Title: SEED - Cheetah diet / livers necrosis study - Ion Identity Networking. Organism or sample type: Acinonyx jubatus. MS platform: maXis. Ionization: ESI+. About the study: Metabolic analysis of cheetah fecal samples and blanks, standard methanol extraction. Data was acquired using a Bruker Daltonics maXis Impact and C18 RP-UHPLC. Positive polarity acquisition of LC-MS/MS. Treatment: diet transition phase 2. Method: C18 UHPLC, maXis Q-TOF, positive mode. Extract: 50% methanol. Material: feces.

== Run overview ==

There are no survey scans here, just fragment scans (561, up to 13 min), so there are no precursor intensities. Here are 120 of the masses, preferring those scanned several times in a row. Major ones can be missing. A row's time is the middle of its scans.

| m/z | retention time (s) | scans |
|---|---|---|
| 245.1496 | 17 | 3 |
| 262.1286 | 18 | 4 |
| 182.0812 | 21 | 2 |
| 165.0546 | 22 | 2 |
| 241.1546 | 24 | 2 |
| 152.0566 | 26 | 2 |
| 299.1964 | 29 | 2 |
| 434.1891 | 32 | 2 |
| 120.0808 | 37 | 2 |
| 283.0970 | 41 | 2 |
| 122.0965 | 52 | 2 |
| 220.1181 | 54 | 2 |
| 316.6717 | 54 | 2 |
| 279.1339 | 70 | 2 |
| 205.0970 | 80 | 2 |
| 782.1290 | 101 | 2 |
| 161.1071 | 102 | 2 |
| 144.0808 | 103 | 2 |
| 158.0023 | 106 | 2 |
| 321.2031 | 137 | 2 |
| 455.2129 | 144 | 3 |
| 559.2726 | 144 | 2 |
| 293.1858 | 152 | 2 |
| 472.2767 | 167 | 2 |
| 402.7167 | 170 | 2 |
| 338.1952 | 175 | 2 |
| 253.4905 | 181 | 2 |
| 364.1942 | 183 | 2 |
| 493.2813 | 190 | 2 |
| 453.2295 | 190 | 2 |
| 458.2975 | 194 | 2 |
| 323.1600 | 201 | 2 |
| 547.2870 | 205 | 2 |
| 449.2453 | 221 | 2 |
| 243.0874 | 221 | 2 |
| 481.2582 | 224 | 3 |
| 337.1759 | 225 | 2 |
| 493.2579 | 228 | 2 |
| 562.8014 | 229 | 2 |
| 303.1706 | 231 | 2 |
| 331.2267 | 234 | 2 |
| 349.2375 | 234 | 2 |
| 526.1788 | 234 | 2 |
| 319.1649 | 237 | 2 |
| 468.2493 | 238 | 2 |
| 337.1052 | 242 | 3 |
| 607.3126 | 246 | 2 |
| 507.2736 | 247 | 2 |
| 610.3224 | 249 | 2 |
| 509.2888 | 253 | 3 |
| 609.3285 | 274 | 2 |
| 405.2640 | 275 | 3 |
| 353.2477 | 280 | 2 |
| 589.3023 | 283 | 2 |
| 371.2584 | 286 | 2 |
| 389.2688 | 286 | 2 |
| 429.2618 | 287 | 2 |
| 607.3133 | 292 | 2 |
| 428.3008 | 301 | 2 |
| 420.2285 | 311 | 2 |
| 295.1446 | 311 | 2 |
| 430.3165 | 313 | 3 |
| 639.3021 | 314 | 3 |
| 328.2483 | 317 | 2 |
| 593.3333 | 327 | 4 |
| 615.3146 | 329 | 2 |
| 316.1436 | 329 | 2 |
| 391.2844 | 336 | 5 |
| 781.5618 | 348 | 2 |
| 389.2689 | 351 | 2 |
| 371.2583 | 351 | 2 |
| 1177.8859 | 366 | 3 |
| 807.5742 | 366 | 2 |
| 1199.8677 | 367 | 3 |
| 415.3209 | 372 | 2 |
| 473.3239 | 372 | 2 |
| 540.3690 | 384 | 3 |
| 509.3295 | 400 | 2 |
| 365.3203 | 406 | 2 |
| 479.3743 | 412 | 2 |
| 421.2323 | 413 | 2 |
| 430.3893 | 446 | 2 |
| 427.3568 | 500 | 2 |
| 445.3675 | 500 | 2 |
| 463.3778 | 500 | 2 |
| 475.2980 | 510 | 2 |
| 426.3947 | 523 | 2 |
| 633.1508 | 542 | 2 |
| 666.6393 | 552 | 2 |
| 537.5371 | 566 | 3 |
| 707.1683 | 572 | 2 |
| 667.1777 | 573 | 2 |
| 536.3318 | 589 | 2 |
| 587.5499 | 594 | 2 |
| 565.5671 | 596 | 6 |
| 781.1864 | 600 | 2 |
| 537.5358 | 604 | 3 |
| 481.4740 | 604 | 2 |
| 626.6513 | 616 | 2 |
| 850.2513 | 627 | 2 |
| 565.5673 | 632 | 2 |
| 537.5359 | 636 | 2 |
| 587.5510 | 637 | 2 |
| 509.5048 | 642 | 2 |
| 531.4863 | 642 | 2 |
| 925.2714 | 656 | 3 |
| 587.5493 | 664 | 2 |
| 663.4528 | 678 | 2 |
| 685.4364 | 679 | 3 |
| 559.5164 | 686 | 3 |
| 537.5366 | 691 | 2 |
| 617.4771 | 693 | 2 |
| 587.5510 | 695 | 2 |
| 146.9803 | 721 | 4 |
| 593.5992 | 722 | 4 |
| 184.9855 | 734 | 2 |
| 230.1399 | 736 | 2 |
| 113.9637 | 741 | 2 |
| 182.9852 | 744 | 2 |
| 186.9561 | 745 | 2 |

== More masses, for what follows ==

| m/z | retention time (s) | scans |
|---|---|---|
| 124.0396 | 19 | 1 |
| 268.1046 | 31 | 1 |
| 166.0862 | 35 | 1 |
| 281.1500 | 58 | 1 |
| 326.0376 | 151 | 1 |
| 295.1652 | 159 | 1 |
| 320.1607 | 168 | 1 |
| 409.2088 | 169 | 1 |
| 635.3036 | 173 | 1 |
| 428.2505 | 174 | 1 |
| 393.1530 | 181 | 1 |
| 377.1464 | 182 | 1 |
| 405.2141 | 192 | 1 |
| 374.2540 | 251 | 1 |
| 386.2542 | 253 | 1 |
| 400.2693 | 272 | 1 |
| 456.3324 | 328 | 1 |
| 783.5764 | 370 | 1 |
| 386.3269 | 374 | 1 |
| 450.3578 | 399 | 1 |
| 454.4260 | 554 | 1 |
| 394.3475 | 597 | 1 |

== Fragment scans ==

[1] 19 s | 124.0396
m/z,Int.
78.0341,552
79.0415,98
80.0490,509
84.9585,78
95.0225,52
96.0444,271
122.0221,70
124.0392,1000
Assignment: Likely nicotinic acid, O=C(O)c1cccnc1 (C6H5NO2, [M+H]+). Likely class: Pyridines and derivatives.
Peaks: 78.0341: C5H4N+ loss of CH2O2 | 79.0415: C5H5N+• | 80.0490: C5H6N+ loss of CO2 | 96.0444: C5H6NO+ loss of CO | 124.0392: precursor
Structure candidates for C6H5NO2 [M+H]+, most likely first: 88% nicotinic acid, O=C(O)c1cccnc1 | 12% none of these

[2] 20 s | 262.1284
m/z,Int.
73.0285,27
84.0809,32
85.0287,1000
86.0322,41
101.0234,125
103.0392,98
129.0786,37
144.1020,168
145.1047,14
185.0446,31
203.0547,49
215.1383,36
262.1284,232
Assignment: [M+H]+ of CAR 4:1;O2, C11H19NO6 (rule-based lipid annotation). Only the carbons, unsaturation and extra oxygens of the chain are known.
Peaks: 85.0287: C4H5O2+ | 101.0234: C4H5O3+ | 103.0392: C4H7O3+ | 144.1020: C7H14NO2+ | 203.0547: C8H11O6+ loss of C3H9N | 262.1284: precursor

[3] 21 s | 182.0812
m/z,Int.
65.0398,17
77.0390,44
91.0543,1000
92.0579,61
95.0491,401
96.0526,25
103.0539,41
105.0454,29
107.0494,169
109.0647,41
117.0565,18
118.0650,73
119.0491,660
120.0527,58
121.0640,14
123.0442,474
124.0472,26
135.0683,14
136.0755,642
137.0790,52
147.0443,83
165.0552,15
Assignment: Tyrosine, C9H11NO3, [M+H]+, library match (level 2). SMILES NC(Cc1ccc(O)cc1)C(=O)O.
Peaks: 77.0390: C6H5+ phenyl | 91.0543: C7H7+ benzyl/tropylium | 95.0491: C6H7O+ (*c1ccc(O)cc1) | 103.0539: C8H7+ loss of CH5NO3 | 107.0494: C7H7O+ hydroxybenzyl | 109.0647: C7H9O+ (*Cc1ccc(O)cc1) | 118.0650: C8H8N+ loss of CH2O2 + H2O | 119.0491: C8H7O+ loss of CH5NO2 | 121.0640: C8H9O+ loss of CH3NO2 | 123.0442: C7H7O2+ loss of C2H5NO | 136.0755: C8H10NO+ tyrosine immonium | 147.0443: C9H7O2+ loss of H2O + NH3 | 165.0552: C9H9O3+ loss of NH3

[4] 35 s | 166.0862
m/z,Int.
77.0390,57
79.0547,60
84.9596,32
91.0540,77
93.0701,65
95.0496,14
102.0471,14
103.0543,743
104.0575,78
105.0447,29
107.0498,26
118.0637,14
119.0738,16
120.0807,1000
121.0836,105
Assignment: Level 2: Phenylalanine | C9H11NO2 | [M+H]+ | c1cccc(CC(N)C(=O)O)c1.
Peaks: 79.0547: C6H7+ (*c1ccccc1) | 91.0540: C7H7+ benzyl/tropylium | 93.0701: C7H9+ (*Cc1ccccc1) | 95.0496: C6H7O+ loss of C3H5NO | 103.0543: C8H7+ loss of CH5NO2 | 107.0498: C7H7O+ loss of C2H5NO | 120.0807: C8H10N+ phenylalanine immonium

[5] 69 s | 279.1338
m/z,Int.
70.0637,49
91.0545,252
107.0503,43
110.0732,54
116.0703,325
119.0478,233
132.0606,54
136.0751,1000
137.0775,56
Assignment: Putatively tyrosyl-proline (C14H18N2O4, [M+H]+): NC(Cc1ccc(O)cc1)C(=O)N1CCCC1C(=O)O.
Peaks: 91.0545: C7H7+ benzyl/tropylium | 116.0703: C5H10NO2+ (*N1CCCC1C(=O)O) | 136.0751: C8H10NO+ tyrosine immonium

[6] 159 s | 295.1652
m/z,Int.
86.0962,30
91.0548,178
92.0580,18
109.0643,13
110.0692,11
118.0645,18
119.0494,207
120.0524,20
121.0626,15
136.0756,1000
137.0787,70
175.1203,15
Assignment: H-Tyr-Leu-OH, CC(C)CC(NC(=O)C(N)Cc1ccc(O)cc1)C(=O)O or a close isomer (C15H22N2O4, [M+H]+).
Peaks: 91.0548: C7H7+ | 119.0494: C8H7O+ | 136.0756: C8H10NO+
Structure candidates for C15H22N2O4 [M+H]+, most likely first: 41% H-Tyr-Leu-OH, CC(C)CC(NC(=O)C(N)Cc1ccc(O)cc1)C(=O)O | 9% H-Tyr-Ile-OH, CCC(C)C(NC(=O)C(N)Cc1ccc(O)cc1)C(=O)O | 50% none of these

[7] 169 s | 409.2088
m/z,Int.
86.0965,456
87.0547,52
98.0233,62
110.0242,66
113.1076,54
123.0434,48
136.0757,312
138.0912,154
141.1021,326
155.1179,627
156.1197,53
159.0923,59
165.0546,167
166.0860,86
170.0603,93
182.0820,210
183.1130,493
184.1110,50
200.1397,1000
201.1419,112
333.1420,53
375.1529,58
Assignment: [M+H]+ of C19H28N4O6; a weak lead is Asn-Leu-Tyr, CC(C)CC(NC(=O)C(N)CC(N)=O)C(=O)NC(Cc1ccc(O)cc1)C(=O)O or something close to it.
Peaks: 86.0965: C5H12N+ | 87.0547: C3H7N2O+ | 98.0233: C4H4NO2+ | 110.0242: C5H4NO2+ | 113.1076: C6H13N2+ | 123.0434: C7H7O2+ | 136.0757: C8H10NO+ | 138.0912: C8H12NO+ | 141.1021: C7H13N2O+ | 155.1179: C8H15N2O+ | 159.0923: C10H11N2+ | 165.0546: C9H9O3+ | 166.0860: C9H12NO2+ | 170.0603: C11H8NO+ | 182.0820: C9H12NO3+ | 183.1130: C9H15N2O2+ | 200.1397: C9H18N3O2+
Structure candidates for C19H28N4O6 [M+H]+, most likely first: 42% Asn-Leu-Tyr, CC(C)CC(NC(=O)C(N)CC(N)=O)C(=O)NC(Cc1ccc(O)cc1)C(=O)O | 10% Asn-Ile-Tyr, CCC(C)C(NC(=O)C(N)CC(N)=O)C(=O)NC(Cc1ccc(O)cc1)C(=O)O | 48% none of these

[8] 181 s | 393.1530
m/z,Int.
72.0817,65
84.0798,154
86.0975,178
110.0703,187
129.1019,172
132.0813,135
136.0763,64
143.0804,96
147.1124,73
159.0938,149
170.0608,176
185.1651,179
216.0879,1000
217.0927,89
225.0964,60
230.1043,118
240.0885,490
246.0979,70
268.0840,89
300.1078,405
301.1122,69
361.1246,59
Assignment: [M+H]+ of C16H20N6O6; best candidate, uncertain: COC(=O)NC(C(=O)OC)C(O)Cc1c(C)nc2n(C)c3nc[nH]c3c(=O)n12.
Peaks: 72.0817: C4H10N+ | 84.0798: C5H10N+ | 110.0703: C5H8N3+ | 129.1019: C6H13N2O+ | 132.0813: C9H10N+ | 136.0763: C8H10NO+ | 147.1124: C6H15N2O2+ | 170.0608: C11H8NO+ | 216.0879: C10H10N5O+ | 230.1043: C11H12N5O+ | 240.0885: C12H10N5O+ | 361.1246: C15H17N6O5+ loss of CH4O
Structure candidates for C16H20N6O6 [M+H]+, most likely first: 50% COC(=O)NC(C(=O)OC)C(O)Cc1c(C)nc2n(C)c3nc[nH]c3c(=O)n12 | 50% none of these

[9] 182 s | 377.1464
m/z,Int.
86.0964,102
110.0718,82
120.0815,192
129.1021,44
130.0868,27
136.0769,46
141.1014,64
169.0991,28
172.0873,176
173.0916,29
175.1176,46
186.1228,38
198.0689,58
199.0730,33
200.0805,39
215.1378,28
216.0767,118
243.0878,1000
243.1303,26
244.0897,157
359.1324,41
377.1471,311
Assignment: Likely Riboflavin, Cc1cc2nc3c(=O)[nH]c(=O)nc-3n(CC(O)C(O)C(O)CO)c2cc1C (C17H20N4O6, [M+H]+).
Peaks: 86.0964: C5H12N+ | 110.0718: C5H8N3+ | 120.0815: C8H10N+ | 129.1021: C6H13N2O+ | 141.1014: C7H13N2O+ | 172.0873: C10H10N3+ | 216.0767: C11H10N3O2+ | 243.0878: C12H11N4O2+ (*n1c2nc(=O)[nH]c(=O)c-2nc2cc(C)c(C)cc21) | 377.1471: precursor
Structure candidates for C17H20N4O6 [M+H]+, most likely first: 90% Riboflavin, Cc1cc2nc3c(=O)[nH]c(=O)nc-3n(CC(O)C(O)C(O)CO)c2cc1C | 10% none of these

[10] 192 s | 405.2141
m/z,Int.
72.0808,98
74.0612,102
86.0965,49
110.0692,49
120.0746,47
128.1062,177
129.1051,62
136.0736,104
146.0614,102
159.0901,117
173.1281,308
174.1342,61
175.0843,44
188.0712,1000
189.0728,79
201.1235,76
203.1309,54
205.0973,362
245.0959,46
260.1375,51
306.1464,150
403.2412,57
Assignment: Likely CC(C)C(N)C(=O)NC(C(=O)NC(Cc1c[nH]c2ccccc12)C(=O)O)C(C)O or a close isomer (C20H28N4O5, [M+H]+).
Peaks: 72.0808: C4H10N+ | 86.0965: C5H12N+ | 128.1062: C7H14NO+ | 173.1281: C8H17N2O2+ | 188.0712: C11H10NO2+ | 201.1235: C9H17N2O3+ | 205.0973: C11H13N2O2+ | 245.0959: C18H13O+ | 306.1464: C17H22O5+•

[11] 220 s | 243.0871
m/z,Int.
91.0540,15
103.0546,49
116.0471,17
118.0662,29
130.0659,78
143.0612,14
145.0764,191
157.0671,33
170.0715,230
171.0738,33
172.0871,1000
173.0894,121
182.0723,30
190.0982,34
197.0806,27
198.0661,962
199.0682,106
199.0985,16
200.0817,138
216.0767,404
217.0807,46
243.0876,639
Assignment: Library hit: lumichrome; C12H10N4O2; [M+H]+; Cc1cc2nc3[nH]c(=O)[nH]c(=O)c3nc2cc1C.
Peaks: 91.0540: C7H7+ | 103.0546: C8H7+ | 130.0659: C9H8N+ | 145.0764: C9H9N2+ loss of C3H2N2O2 | 170.0715: C10H8N3+ loss of C2H3NO2 | 172.0871: C10H10N3+ loss of C2HNO2 | 198.0661: C11H8N3O+ loss of CH3NO | 199.0985: C11H11N4+ loss of CO2 | 200.0817: C11H10N3O+ loss of HNCO | 216.0767: C11H10N3O2+ loss of HCN | 243.0876: precursor

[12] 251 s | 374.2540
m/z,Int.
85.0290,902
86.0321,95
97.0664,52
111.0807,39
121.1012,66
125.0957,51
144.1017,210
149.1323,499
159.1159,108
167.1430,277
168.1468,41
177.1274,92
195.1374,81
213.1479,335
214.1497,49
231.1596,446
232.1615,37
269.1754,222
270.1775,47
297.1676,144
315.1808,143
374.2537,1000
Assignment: acylcarnitine; CAR 12:1;O2; C19H35NO6; [M+H]+.
Peaks: 85.0290: C4H5O2+ | 111.0807: C7H11O+ | 121.1012: C9H13+ | 125.0957: C8H13O+ | 144.1017: C7H14NO2+ | 149.1323: C11H17+ | 159.1159: C12H15+ | 167.1430: C11H19O+ | 177.1274: C12H17O+ | 195.1374: C12H19O2+ | 213.1479: C12H21O3+ | 231.1596: C12H23O4+ | 269.1754: C15H25O4+ | 315.1808: C16H27O6+ loss of C3H9N | 374.2537: precursor

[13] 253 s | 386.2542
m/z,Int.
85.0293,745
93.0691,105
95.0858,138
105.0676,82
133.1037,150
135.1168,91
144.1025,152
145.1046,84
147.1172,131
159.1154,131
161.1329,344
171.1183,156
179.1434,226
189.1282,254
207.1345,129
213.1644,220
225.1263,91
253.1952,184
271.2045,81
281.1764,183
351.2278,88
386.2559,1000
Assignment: Fragments are those of a acylcarnitine. Mass fits CAR 13:2;O2, C20H35NO6, as [M+H]+.
Peaks: 85.0293: C4H5O2+ | 93.0691: C7H9+ | 95.0858: C7H11+ | 135.1168: C10H15+ | 144.1025: C7H14NO2+ | 147.1172: C11H15+ | 161.1329: C12H17+ | 179.1434: C12H19O+ | 189.1282: C13H17O+ | 253.1952: C19H25+ | 281.1764: C19H23NO+• | 386.2559: precursor

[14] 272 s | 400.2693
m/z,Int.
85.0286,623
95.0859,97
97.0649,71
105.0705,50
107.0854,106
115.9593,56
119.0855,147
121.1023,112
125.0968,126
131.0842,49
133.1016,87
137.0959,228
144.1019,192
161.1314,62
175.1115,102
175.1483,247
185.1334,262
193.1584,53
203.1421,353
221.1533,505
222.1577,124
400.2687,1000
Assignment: acylcarnitine; CAR 14:2;O2; C21H37NO6; [M+H]+. Only the carbons, unsaturation and extra oxygens of the chain are known.
Peaks: 85.0286: C4H5O2+ | 95.0859: C7H11+ | 97.0649: C6H9O+ | 105.0705: C8H9+ | 107.0854: C8H11+ | 119.0855: C9H11+ | 125.0968: C8H13O+ | 133.1016: C10H13+ | 137.0959: C9H13O+ | 144.1019: C7H14NO2+ | 175.1115: C12H15O+ | 175.1483: C13H19+ | 185.1334: C14H17+ | 193.1584: C13H21O+ | 203.1421: C14H19O+ | 221.1533: C14H21O2+ | 400.2687: precursor

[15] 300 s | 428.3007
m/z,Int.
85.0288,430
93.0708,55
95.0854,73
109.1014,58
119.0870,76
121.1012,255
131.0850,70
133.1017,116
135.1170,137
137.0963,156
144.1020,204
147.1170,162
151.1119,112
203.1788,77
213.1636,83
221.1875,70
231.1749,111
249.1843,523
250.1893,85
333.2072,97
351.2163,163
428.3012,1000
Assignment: Level 3: CAR 16:2;O2 | C23H41NO6 | [M+H]+.
Peaks: 85.0288: C4H5O2+ | 93.0708: C7H9+ | 95.0854: C7H11+ | 109.1014: C8H13+ | 121.1012: C9H13+ | 131.0850: C10H11+ | 133.1017: C10H13+ | 135.1170: C10H15+ | 137.0963: C9H13O+ | 144.1020: C7H14NO2+ | 147.1170: C11H15+ | 151.1119: C10H15O+ | 203.1788: C15H23+ | 213.1636: C16H21+ | 231.1749: C16H23O+ | 249.1843: C16H25O2+ | 351.2163: C20H31O5+ | 428.3012: precursor

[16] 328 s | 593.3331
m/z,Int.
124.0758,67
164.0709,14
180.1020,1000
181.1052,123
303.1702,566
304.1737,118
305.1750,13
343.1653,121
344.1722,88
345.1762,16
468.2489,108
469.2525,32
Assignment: [M+H]+ of C33H44N4O6; best candidate, uncertain: Urobilinogen, CCC1=C(C)C(Cc2[nH]c(Cc3[nH]c(CC4NC(=O)C(C)=C4CC)c(C)c3CCC(=O)O)c(CCC(=O)O)c2C)NC1=O.
Peaks: 124.0758: C7H10NO+ | 180.1020: C10H14NO2+ | 303.1702: C17H23N2O3+ | 343.1653: C19H23N2O4+ | 468.2489: C26H34N3O5+
Structure candidates for C33H44N4O6 [M+H]+, most likely first: 65% Urobilinogen, CCC1=C(C)C(Cc2[nH]c(Cc3[nH]c(CC4NC(=O)C(C)=C4CC)c(C)c3CCC(=O)O)c(CCC(=O)O)c2C)NC1=O | 6% CCC1=C(C)C(Cc2[nH]c(Cc3[nH]c(CC4NC(=O)C(CC)=C4C)c(C)c3CCC(=O)O)c(CCC(=O)O)c2C)NC1=O | 29% none of these

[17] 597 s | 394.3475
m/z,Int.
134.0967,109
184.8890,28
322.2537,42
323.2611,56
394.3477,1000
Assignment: [M+H]+ of C28H43N; best candidate, uncertain: DODPA, CC(C)(C)CC(C)(C)c1ccc(Nc2ccc(C(C)(C)CC(C)(C)C)cc2)cc1. Likely class: Benzene and substituted derivatives.
Peaks: 134.0967: C9H12N+ | 322.2537: C23H32N+ loss of C5H12 | 323.2611: C23H33N+• | 394.3477: precursor
Structure candidates for C28H43N [M+H]+, most likely first: 55% DODPA, CC(C)(C)CC(C)(C)c1ccc(Nc2ccc(C(C)(C)CC(C)(C)C)cc2)cc1 | 7% CCCCCC(C)(C)c1ccc(Nc2ccc(C(C)(C)CCCCC)cc2)cc1 | 3% CCC(C)(C)C(C)(C)c1ccc(Nc2ccc(C(C)(C)C(C)(C)CC)cc2)cc1 | 35% none of these

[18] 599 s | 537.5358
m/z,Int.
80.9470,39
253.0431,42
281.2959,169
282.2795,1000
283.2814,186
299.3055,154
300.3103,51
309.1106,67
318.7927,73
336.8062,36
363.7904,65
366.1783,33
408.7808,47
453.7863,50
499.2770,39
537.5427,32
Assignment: [M+H]+ of C34H68N2O2; a weak lead is N-[2-(hexadecanoylamino)ethyl]hexadecanamide, CCCCCCCCCCCCCCCC(=O)NCCNC(=O)CCCCCCCCCCCCCCC or something close to it. Likely class: Fatty Acyls.
Peaks: 281.2959: C18H37N2+ | 282.2795: C18H36NO+ | 299.3055: C18H39N2O+

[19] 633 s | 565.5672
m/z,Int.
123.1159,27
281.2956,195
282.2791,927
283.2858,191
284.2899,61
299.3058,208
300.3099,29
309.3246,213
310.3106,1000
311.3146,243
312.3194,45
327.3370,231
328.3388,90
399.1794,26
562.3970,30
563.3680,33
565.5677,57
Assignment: Likely N-[2-(hexadecanoylamino)ethyl]octadecanamide, CCCCCCCCCCCCCCCCCC(=O)NCCNC(=O)CCCCCCCCCCCCCCC or a close isomer (C36H72N2O2, [M+H]+).
Peaks: 281.2956: C18H37N2+ | 282.2791: C18H36NO+ | 299.3058: C18H39N2O+ | 310.3106: C20H40NO+ | 327.3370: C20H43N2O+ | 565.5677: precursor

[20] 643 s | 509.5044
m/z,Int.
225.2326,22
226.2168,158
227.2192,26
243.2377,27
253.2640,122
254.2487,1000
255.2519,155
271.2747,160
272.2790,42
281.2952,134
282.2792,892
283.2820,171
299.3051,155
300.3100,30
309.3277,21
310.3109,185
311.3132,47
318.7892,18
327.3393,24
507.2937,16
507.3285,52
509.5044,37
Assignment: [M+H]+ of C32H64N2O2; a weak lead is N-[2-(tetradecanoylamino)ethyl]hexadecanamide, CCCCCCCCCCCCCCCC(=O)NCCNC(=O)CCCCCCCCCCCCC or something close to it. Likely class: Fatty Acyls.
Peaks: 226.2168: C14H28NO+ | 253.2640: C16H33N2+ | 254.2487: C16H32NO+ | 271.2747: C16H35N2O+ | 281.2952: C18H37N2+ | 282.2792: C18H36NO+ | 299.3051: C18H39N2O+ | 310.3109: C20H40NO+ | 509.5044: precursor

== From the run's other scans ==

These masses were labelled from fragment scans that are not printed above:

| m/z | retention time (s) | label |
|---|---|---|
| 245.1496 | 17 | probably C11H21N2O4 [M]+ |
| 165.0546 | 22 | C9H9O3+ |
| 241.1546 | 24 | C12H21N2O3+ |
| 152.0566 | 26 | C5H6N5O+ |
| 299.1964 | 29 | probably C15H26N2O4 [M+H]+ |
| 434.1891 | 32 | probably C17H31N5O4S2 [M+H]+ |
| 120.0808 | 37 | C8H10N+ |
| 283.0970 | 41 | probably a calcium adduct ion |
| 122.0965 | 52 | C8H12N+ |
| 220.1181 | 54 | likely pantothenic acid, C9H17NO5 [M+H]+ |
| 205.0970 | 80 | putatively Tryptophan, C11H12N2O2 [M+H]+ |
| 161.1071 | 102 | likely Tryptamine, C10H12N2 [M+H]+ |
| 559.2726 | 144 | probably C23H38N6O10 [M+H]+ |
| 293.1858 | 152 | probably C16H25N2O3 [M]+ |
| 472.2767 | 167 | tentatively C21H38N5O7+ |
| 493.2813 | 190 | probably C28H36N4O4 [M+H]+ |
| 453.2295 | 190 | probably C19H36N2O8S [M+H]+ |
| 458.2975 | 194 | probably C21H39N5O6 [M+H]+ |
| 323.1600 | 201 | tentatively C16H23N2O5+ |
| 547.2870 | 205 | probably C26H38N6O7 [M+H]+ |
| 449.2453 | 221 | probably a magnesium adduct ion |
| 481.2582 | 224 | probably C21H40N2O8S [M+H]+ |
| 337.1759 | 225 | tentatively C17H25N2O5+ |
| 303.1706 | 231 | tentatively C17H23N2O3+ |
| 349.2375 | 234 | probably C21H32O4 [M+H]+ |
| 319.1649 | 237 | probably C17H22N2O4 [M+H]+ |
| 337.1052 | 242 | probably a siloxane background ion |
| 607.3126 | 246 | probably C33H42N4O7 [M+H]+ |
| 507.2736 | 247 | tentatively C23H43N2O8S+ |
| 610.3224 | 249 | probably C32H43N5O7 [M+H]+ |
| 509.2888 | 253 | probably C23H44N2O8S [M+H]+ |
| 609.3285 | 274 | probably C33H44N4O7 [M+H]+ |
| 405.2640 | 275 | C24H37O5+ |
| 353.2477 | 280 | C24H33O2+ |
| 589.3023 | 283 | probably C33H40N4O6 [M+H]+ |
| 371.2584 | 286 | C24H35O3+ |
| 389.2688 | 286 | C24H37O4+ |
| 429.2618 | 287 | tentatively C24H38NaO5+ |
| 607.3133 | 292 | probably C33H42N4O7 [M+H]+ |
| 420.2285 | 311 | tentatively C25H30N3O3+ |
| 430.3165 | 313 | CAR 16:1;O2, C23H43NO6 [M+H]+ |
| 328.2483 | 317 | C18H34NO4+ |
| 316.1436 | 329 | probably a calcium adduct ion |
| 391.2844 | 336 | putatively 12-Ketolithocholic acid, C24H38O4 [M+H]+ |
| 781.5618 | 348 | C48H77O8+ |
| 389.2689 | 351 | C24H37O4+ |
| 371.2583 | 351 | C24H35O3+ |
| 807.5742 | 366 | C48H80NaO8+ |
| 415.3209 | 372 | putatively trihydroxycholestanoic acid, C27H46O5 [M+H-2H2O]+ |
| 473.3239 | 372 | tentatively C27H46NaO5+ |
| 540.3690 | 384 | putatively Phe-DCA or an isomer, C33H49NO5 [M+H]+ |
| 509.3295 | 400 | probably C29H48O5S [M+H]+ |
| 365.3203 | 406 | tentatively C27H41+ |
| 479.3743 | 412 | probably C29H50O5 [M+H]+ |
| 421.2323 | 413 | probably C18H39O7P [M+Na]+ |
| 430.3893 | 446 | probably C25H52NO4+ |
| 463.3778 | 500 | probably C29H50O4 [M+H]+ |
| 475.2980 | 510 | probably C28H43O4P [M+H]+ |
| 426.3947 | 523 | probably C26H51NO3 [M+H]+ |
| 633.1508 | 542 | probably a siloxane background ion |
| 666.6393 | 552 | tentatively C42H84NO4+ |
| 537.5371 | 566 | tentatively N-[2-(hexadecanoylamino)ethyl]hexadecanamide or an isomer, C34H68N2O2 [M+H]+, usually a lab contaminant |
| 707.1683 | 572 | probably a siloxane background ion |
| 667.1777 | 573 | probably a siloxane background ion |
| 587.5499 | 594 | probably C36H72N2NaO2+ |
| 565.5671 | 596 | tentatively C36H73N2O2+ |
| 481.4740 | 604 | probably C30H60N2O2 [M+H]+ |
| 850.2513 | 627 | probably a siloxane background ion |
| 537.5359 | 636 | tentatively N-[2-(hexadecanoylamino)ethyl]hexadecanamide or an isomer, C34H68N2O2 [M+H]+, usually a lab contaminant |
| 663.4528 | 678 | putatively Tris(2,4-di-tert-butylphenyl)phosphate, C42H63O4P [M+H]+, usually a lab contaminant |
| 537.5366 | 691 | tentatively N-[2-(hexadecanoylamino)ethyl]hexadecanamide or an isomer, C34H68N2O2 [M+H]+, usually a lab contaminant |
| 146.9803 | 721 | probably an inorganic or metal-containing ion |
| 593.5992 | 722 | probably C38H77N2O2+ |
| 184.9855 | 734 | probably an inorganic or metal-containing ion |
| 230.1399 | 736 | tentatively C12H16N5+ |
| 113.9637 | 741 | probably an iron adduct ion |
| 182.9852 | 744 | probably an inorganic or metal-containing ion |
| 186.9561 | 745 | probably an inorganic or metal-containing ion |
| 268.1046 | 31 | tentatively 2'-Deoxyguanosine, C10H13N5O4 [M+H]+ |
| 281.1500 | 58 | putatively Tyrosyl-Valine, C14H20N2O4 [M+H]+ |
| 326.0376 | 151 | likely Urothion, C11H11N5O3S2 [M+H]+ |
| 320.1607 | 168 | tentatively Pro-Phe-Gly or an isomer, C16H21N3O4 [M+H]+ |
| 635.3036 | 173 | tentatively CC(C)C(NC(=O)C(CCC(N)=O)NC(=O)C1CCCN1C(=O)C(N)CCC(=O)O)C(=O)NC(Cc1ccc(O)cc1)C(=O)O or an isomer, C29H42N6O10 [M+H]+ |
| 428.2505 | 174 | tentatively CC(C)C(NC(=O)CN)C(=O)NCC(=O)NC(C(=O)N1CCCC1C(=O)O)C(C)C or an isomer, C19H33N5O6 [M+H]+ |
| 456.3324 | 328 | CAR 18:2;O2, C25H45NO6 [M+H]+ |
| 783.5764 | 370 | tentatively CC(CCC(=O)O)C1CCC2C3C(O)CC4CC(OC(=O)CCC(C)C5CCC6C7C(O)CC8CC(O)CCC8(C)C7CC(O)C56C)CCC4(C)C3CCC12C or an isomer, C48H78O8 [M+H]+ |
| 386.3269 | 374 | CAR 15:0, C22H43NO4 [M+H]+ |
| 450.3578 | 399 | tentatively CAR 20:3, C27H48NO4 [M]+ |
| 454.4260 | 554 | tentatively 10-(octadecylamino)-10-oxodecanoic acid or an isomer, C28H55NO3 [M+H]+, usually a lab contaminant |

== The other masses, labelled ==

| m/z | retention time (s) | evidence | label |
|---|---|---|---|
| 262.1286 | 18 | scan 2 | CAR 4:1;O2, C11H19NO6 [M+H]+ |
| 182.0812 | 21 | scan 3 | putatively Tyrosine, C9H11NO3 [M+H]+ |
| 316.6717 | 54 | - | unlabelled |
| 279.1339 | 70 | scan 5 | putatively tyrosyl-proline, C14H18N2O4 [M+H]+ |
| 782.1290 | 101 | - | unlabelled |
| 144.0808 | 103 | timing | probably [M+H-NH3]+ of the molecule that gives 161.1071 (likely Tryptamine) |
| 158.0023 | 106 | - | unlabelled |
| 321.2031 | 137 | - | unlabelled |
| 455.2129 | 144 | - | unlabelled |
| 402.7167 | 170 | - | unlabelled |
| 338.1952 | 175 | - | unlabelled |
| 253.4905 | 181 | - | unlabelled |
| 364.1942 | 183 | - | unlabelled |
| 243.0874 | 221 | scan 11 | putatively lumichrome, C12H10N4O2 [M+H]+ |
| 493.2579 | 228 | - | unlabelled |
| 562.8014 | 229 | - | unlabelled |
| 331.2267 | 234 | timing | probably [M+H-H2O]+ of the molecule that gives 349.2375 (C21H32O4) |
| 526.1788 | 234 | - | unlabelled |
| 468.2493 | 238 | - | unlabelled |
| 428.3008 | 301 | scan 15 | CAR 16:2;O2, C23H41NO6 [M+H]+ |
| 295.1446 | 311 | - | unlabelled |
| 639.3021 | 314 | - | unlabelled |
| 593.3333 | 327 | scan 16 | tentatively Urobilinogen, C33H44N4O6 [M+H]+ |
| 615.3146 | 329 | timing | probably [M+Na]+ of the molecule that gives 593.3333 (tentatively Urobilinogen) |
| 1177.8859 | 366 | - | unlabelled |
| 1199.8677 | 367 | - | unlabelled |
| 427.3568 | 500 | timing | probably [M+H-2H2O]+ of the molecule that gives 463.3778 (C29H50O4) |
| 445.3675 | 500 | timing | probably [M+H-H2O]+ of the molecule that gives 463.3778 (C29H50O4) |
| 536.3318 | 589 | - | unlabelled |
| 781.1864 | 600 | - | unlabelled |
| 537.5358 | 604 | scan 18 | tentatively N-[2-(hexadecanoylamino)ethyl]hexadecanamide or an isomer, C34H68N2O2 [M+H]+, usually a lab contaminant |
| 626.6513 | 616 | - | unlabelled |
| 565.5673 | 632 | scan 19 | likely N-[2-(hexadecanoylamino)ethyl]octadecanamide or an isomer, C36H72N2O2 [M+H]+, usually a lab contaminant |
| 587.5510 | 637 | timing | probably [M+Na]+ of the molecule that gives 565.5673 (likely N-[2-(hexadecanoylamino)ethyl]octadecanamide or an isomer), usually a lab contaminant |
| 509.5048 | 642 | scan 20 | tentatively N-[2-(tetradecanoylamino)ethyl]hexadecanamide or an isomer, C32H64N2O2 [M+H]+, usually a lab contaminant |
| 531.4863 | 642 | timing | probably [M+Na]+ of the molecule that gives 509.5048 (C32H64N2O2), usually a lab contaminant |
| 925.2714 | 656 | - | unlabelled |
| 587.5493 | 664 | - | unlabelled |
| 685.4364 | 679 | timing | probably [M+Na]+ of the molecule that gives 663.4528 (putatively Tris(2,4-di-tert-butylphenyl)phosphate), usually a lab contaminant |
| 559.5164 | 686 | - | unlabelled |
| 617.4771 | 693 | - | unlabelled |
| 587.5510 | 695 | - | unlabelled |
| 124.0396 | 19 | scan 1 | likely nicotinic acid, C6H5NO2 [M+H]+ |
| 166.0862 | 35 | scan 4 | putatively Phenylalanine, C9H11NO2 [M+H]+ |
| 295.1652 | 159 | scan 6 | H-Tyr-Leu-OH or an isomer, C15H22N2O4 [M+H]+ |
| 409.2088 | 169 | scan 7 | tentatively Asn-Leu-Tyr or an isomer, C19H28N4O6 [M+H]+ |
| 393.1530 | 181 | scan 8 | tentatively COC(=O)NC(C(=O)OC)C(O)Cc1c(C)nc2n(C)c3nc[nH]c3c(=O)n12, C16H20N6O6 [M+H]+ |
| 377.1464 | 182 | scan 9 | likely Riboflavin, C17H20N4O6 [M+H]+ |
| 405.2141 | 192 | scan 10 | likely CC(C)C(N)C(=O)NC(C(=O)NC(Cc1c[nH]c2ccccc12)C(=O)O)C(C)O or an isomer, C20H28N4O5 [M+H]+ |
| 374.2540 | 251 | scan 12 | CAR 12:1;O2, C19H35NO6 [M+H]+ |
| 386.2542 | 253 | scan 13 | CAR 13:2;O2, C20H35NO6 [M+H]+ |
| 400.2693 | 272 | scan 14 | CAR 14:2;O2, C21H37NO6 [M+H]+ |
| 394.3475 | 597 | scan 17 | tentatively DODPA, C28H43N [M+H]+, usually a lab contaminant |

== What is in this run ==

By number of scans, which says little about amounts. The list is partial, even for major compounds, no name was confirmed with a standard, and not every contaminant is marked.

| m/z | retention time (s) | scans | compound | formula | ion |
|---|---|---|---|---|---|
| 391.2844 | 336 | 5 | putatively 12-Ketolithocholic acid | C24H38O4 | [M+H]+ |
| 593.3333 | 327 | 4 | tentatively Urobilinogen | C33H44N4O6 | [M+H]+ |
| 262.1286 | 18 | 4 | CAR 4:1;O2 | C11H19NO6 | [M+H]+ |
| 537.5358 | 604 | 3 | tentatively N-[2-(hexadecanoylamino)ethyl]hexadecanamide or an isomer, usually a lab contaminant | C34H68N2O2 | [M+H]+ |
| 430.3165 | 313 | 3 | CAR 16:1;O2 | C23H43NO6 | [M+H]+ |
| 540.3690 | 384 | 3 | putatively Phe-DCA or an isomer | C33H49NO5 | [M+H]+ |
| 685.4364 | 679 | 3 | putatively Tris(2,4-di-tert-butylphenyl)phosphate, usually a lab contaminant | C42H63O4P | probably [M+Na]+ |
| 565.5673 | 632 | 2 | likely N-[2-(hexadecanoylamino)ethyl]octadecanamide or an isomer, usually a lab contaminant | C36H72N2O2 | [M+H]+ |
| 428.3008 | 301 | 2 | CAR 16:2;O2 | C23H41NO6 | [M+H]+ |
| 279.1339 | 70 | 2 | putatively tyrosyl-proline | C14H18N2O4 | [M+H]+ |
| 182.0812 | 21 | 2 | putatively Tyrosine | C9H11NO3 | [M+H]+ |
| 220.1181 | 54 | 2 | likely pantothenic acid | C9H17NO5 | [M+H]+ |
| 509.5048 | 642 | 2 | tentatively N-[2-(tetradecanoylamino)ethyl]hexadecanamide or an isomer, usually a lab contaminant | C32H64N2O2 | [M+H]+ |
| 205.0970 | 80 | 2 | putatively Tryptophan | C11H12N2O2 | [M+H]+ |
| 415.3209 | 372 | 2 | putatively trihydroxycholestanoic acid | C27H46O5 | [M+H-2H2O]+ |
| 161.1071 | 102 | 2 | likely Tryptamine | C10H12N2 | [M+H]+ |
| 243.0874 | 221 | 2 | putatively lumichrome | C12H10N4O2 | [M+H]+ |
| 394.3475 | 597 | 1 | tentatively DODPA, usually a lab contaminant | C28H43N | [M+H]+ |
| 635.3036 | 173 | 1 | tentatively CC(C)C(NC(=O)C(CCC(N)=O)NC(=O)C1CCCN1C(=O)C(N)CCC(=O)O)C(=O)NC(Cc1ccc(O)cc1)C(=O)O or an isomer | C29H42N6O10 | [M+H]+ |
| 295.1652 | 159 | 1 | H-Tyr-Leu-OH or an isomer | C15H22N2O4 | [M+H]+ |
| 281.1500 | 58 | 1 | putatively Tyrosyl-Valine | C14H20N2O4 | [M+H]+ |
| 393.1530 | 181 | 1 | tentatively COC(=O)NC(C(=O)OC)C(O)Cc1c(C)nc2n(C)c3nc[nH]c3c(=O)n12 | C16H20N6O6 | [M+H]+ |
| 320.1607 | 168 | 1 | tentatively Pro-Phe-Gly or an isomer | C16H21N3O4 | [M+H]+ |
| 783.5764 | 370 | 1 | tentatively CC(CCC(=O)O)C1CCC2C3C(O)CC4CC(OC(=O)CCC(C)C5CCC6C7C(O)CC8CC(O)CCC8(C)C7CC(O)C56C)CCC4(C)C3CCC12C or an isomer | C48H78O8 | [M+H]+ |
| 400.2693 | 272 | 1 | CAR 14:2;O2 | C21H37NO6 | [M+H]+ |
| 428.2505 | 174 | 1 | tentatively CC(C)C(NC(=O)CN)C(=O)NCC(=O)NC(C(=O)N1CCCC1C(=O)O)C(C)C or an isomer | C19H33N5O6 | [M+H]+ |
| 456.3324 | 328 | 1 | CAR 18:2;O2 | C25H45NO6 | [M+H]+ |
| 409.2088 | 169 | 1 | tentatively Asn-Leu-Tyr or an isomer | C19H28N4O6 | [M+H]+ |
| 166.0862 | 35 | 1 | putatively Phenylalanine | C9H11NO2 | [M+H]+ |
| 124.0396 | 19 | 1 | likely nicotinic acid | C6H5NO2 | [M+H]+ |
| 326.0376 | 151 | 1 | likely Urothion | C11H11N5O3S2 | [M+H]+ |
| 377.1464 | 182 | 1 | likely Riboflavin | C17H20N4O6 | [M+H]+ |
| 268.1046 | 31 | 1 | tentatively 2'-Deoxyguanosine | C10H13N5O4 | [M+H]+ |
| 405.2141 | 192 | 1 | likely CC(C)C(N)C(=O)NC(C(=O)NC(Cc1c[nH]c2ccccc12)C(=O)O)C(C)O or an isomer | C20H28N4O5 | [M+H]+ |
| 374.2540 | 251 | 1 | CAR 12:1;O2 | C19H35NO6 | [M+H]+ |
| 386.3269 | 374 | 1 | CAR 15:0 | C22H43NO4 | [M+H]+ |
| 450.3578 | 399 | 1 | tentatively CAR 20:3 | C27H48NO4 | [M]+ |
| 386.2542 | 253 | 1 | CAR 13:2;O2 | C20H35NO6 | [M+H]+ |
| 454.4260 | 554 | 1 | tentatively 10-(octadecylamino)-10-oxodecanoic acid or an isomer, usually a lab contaminant | C28H55NO3 | [M+H]+ |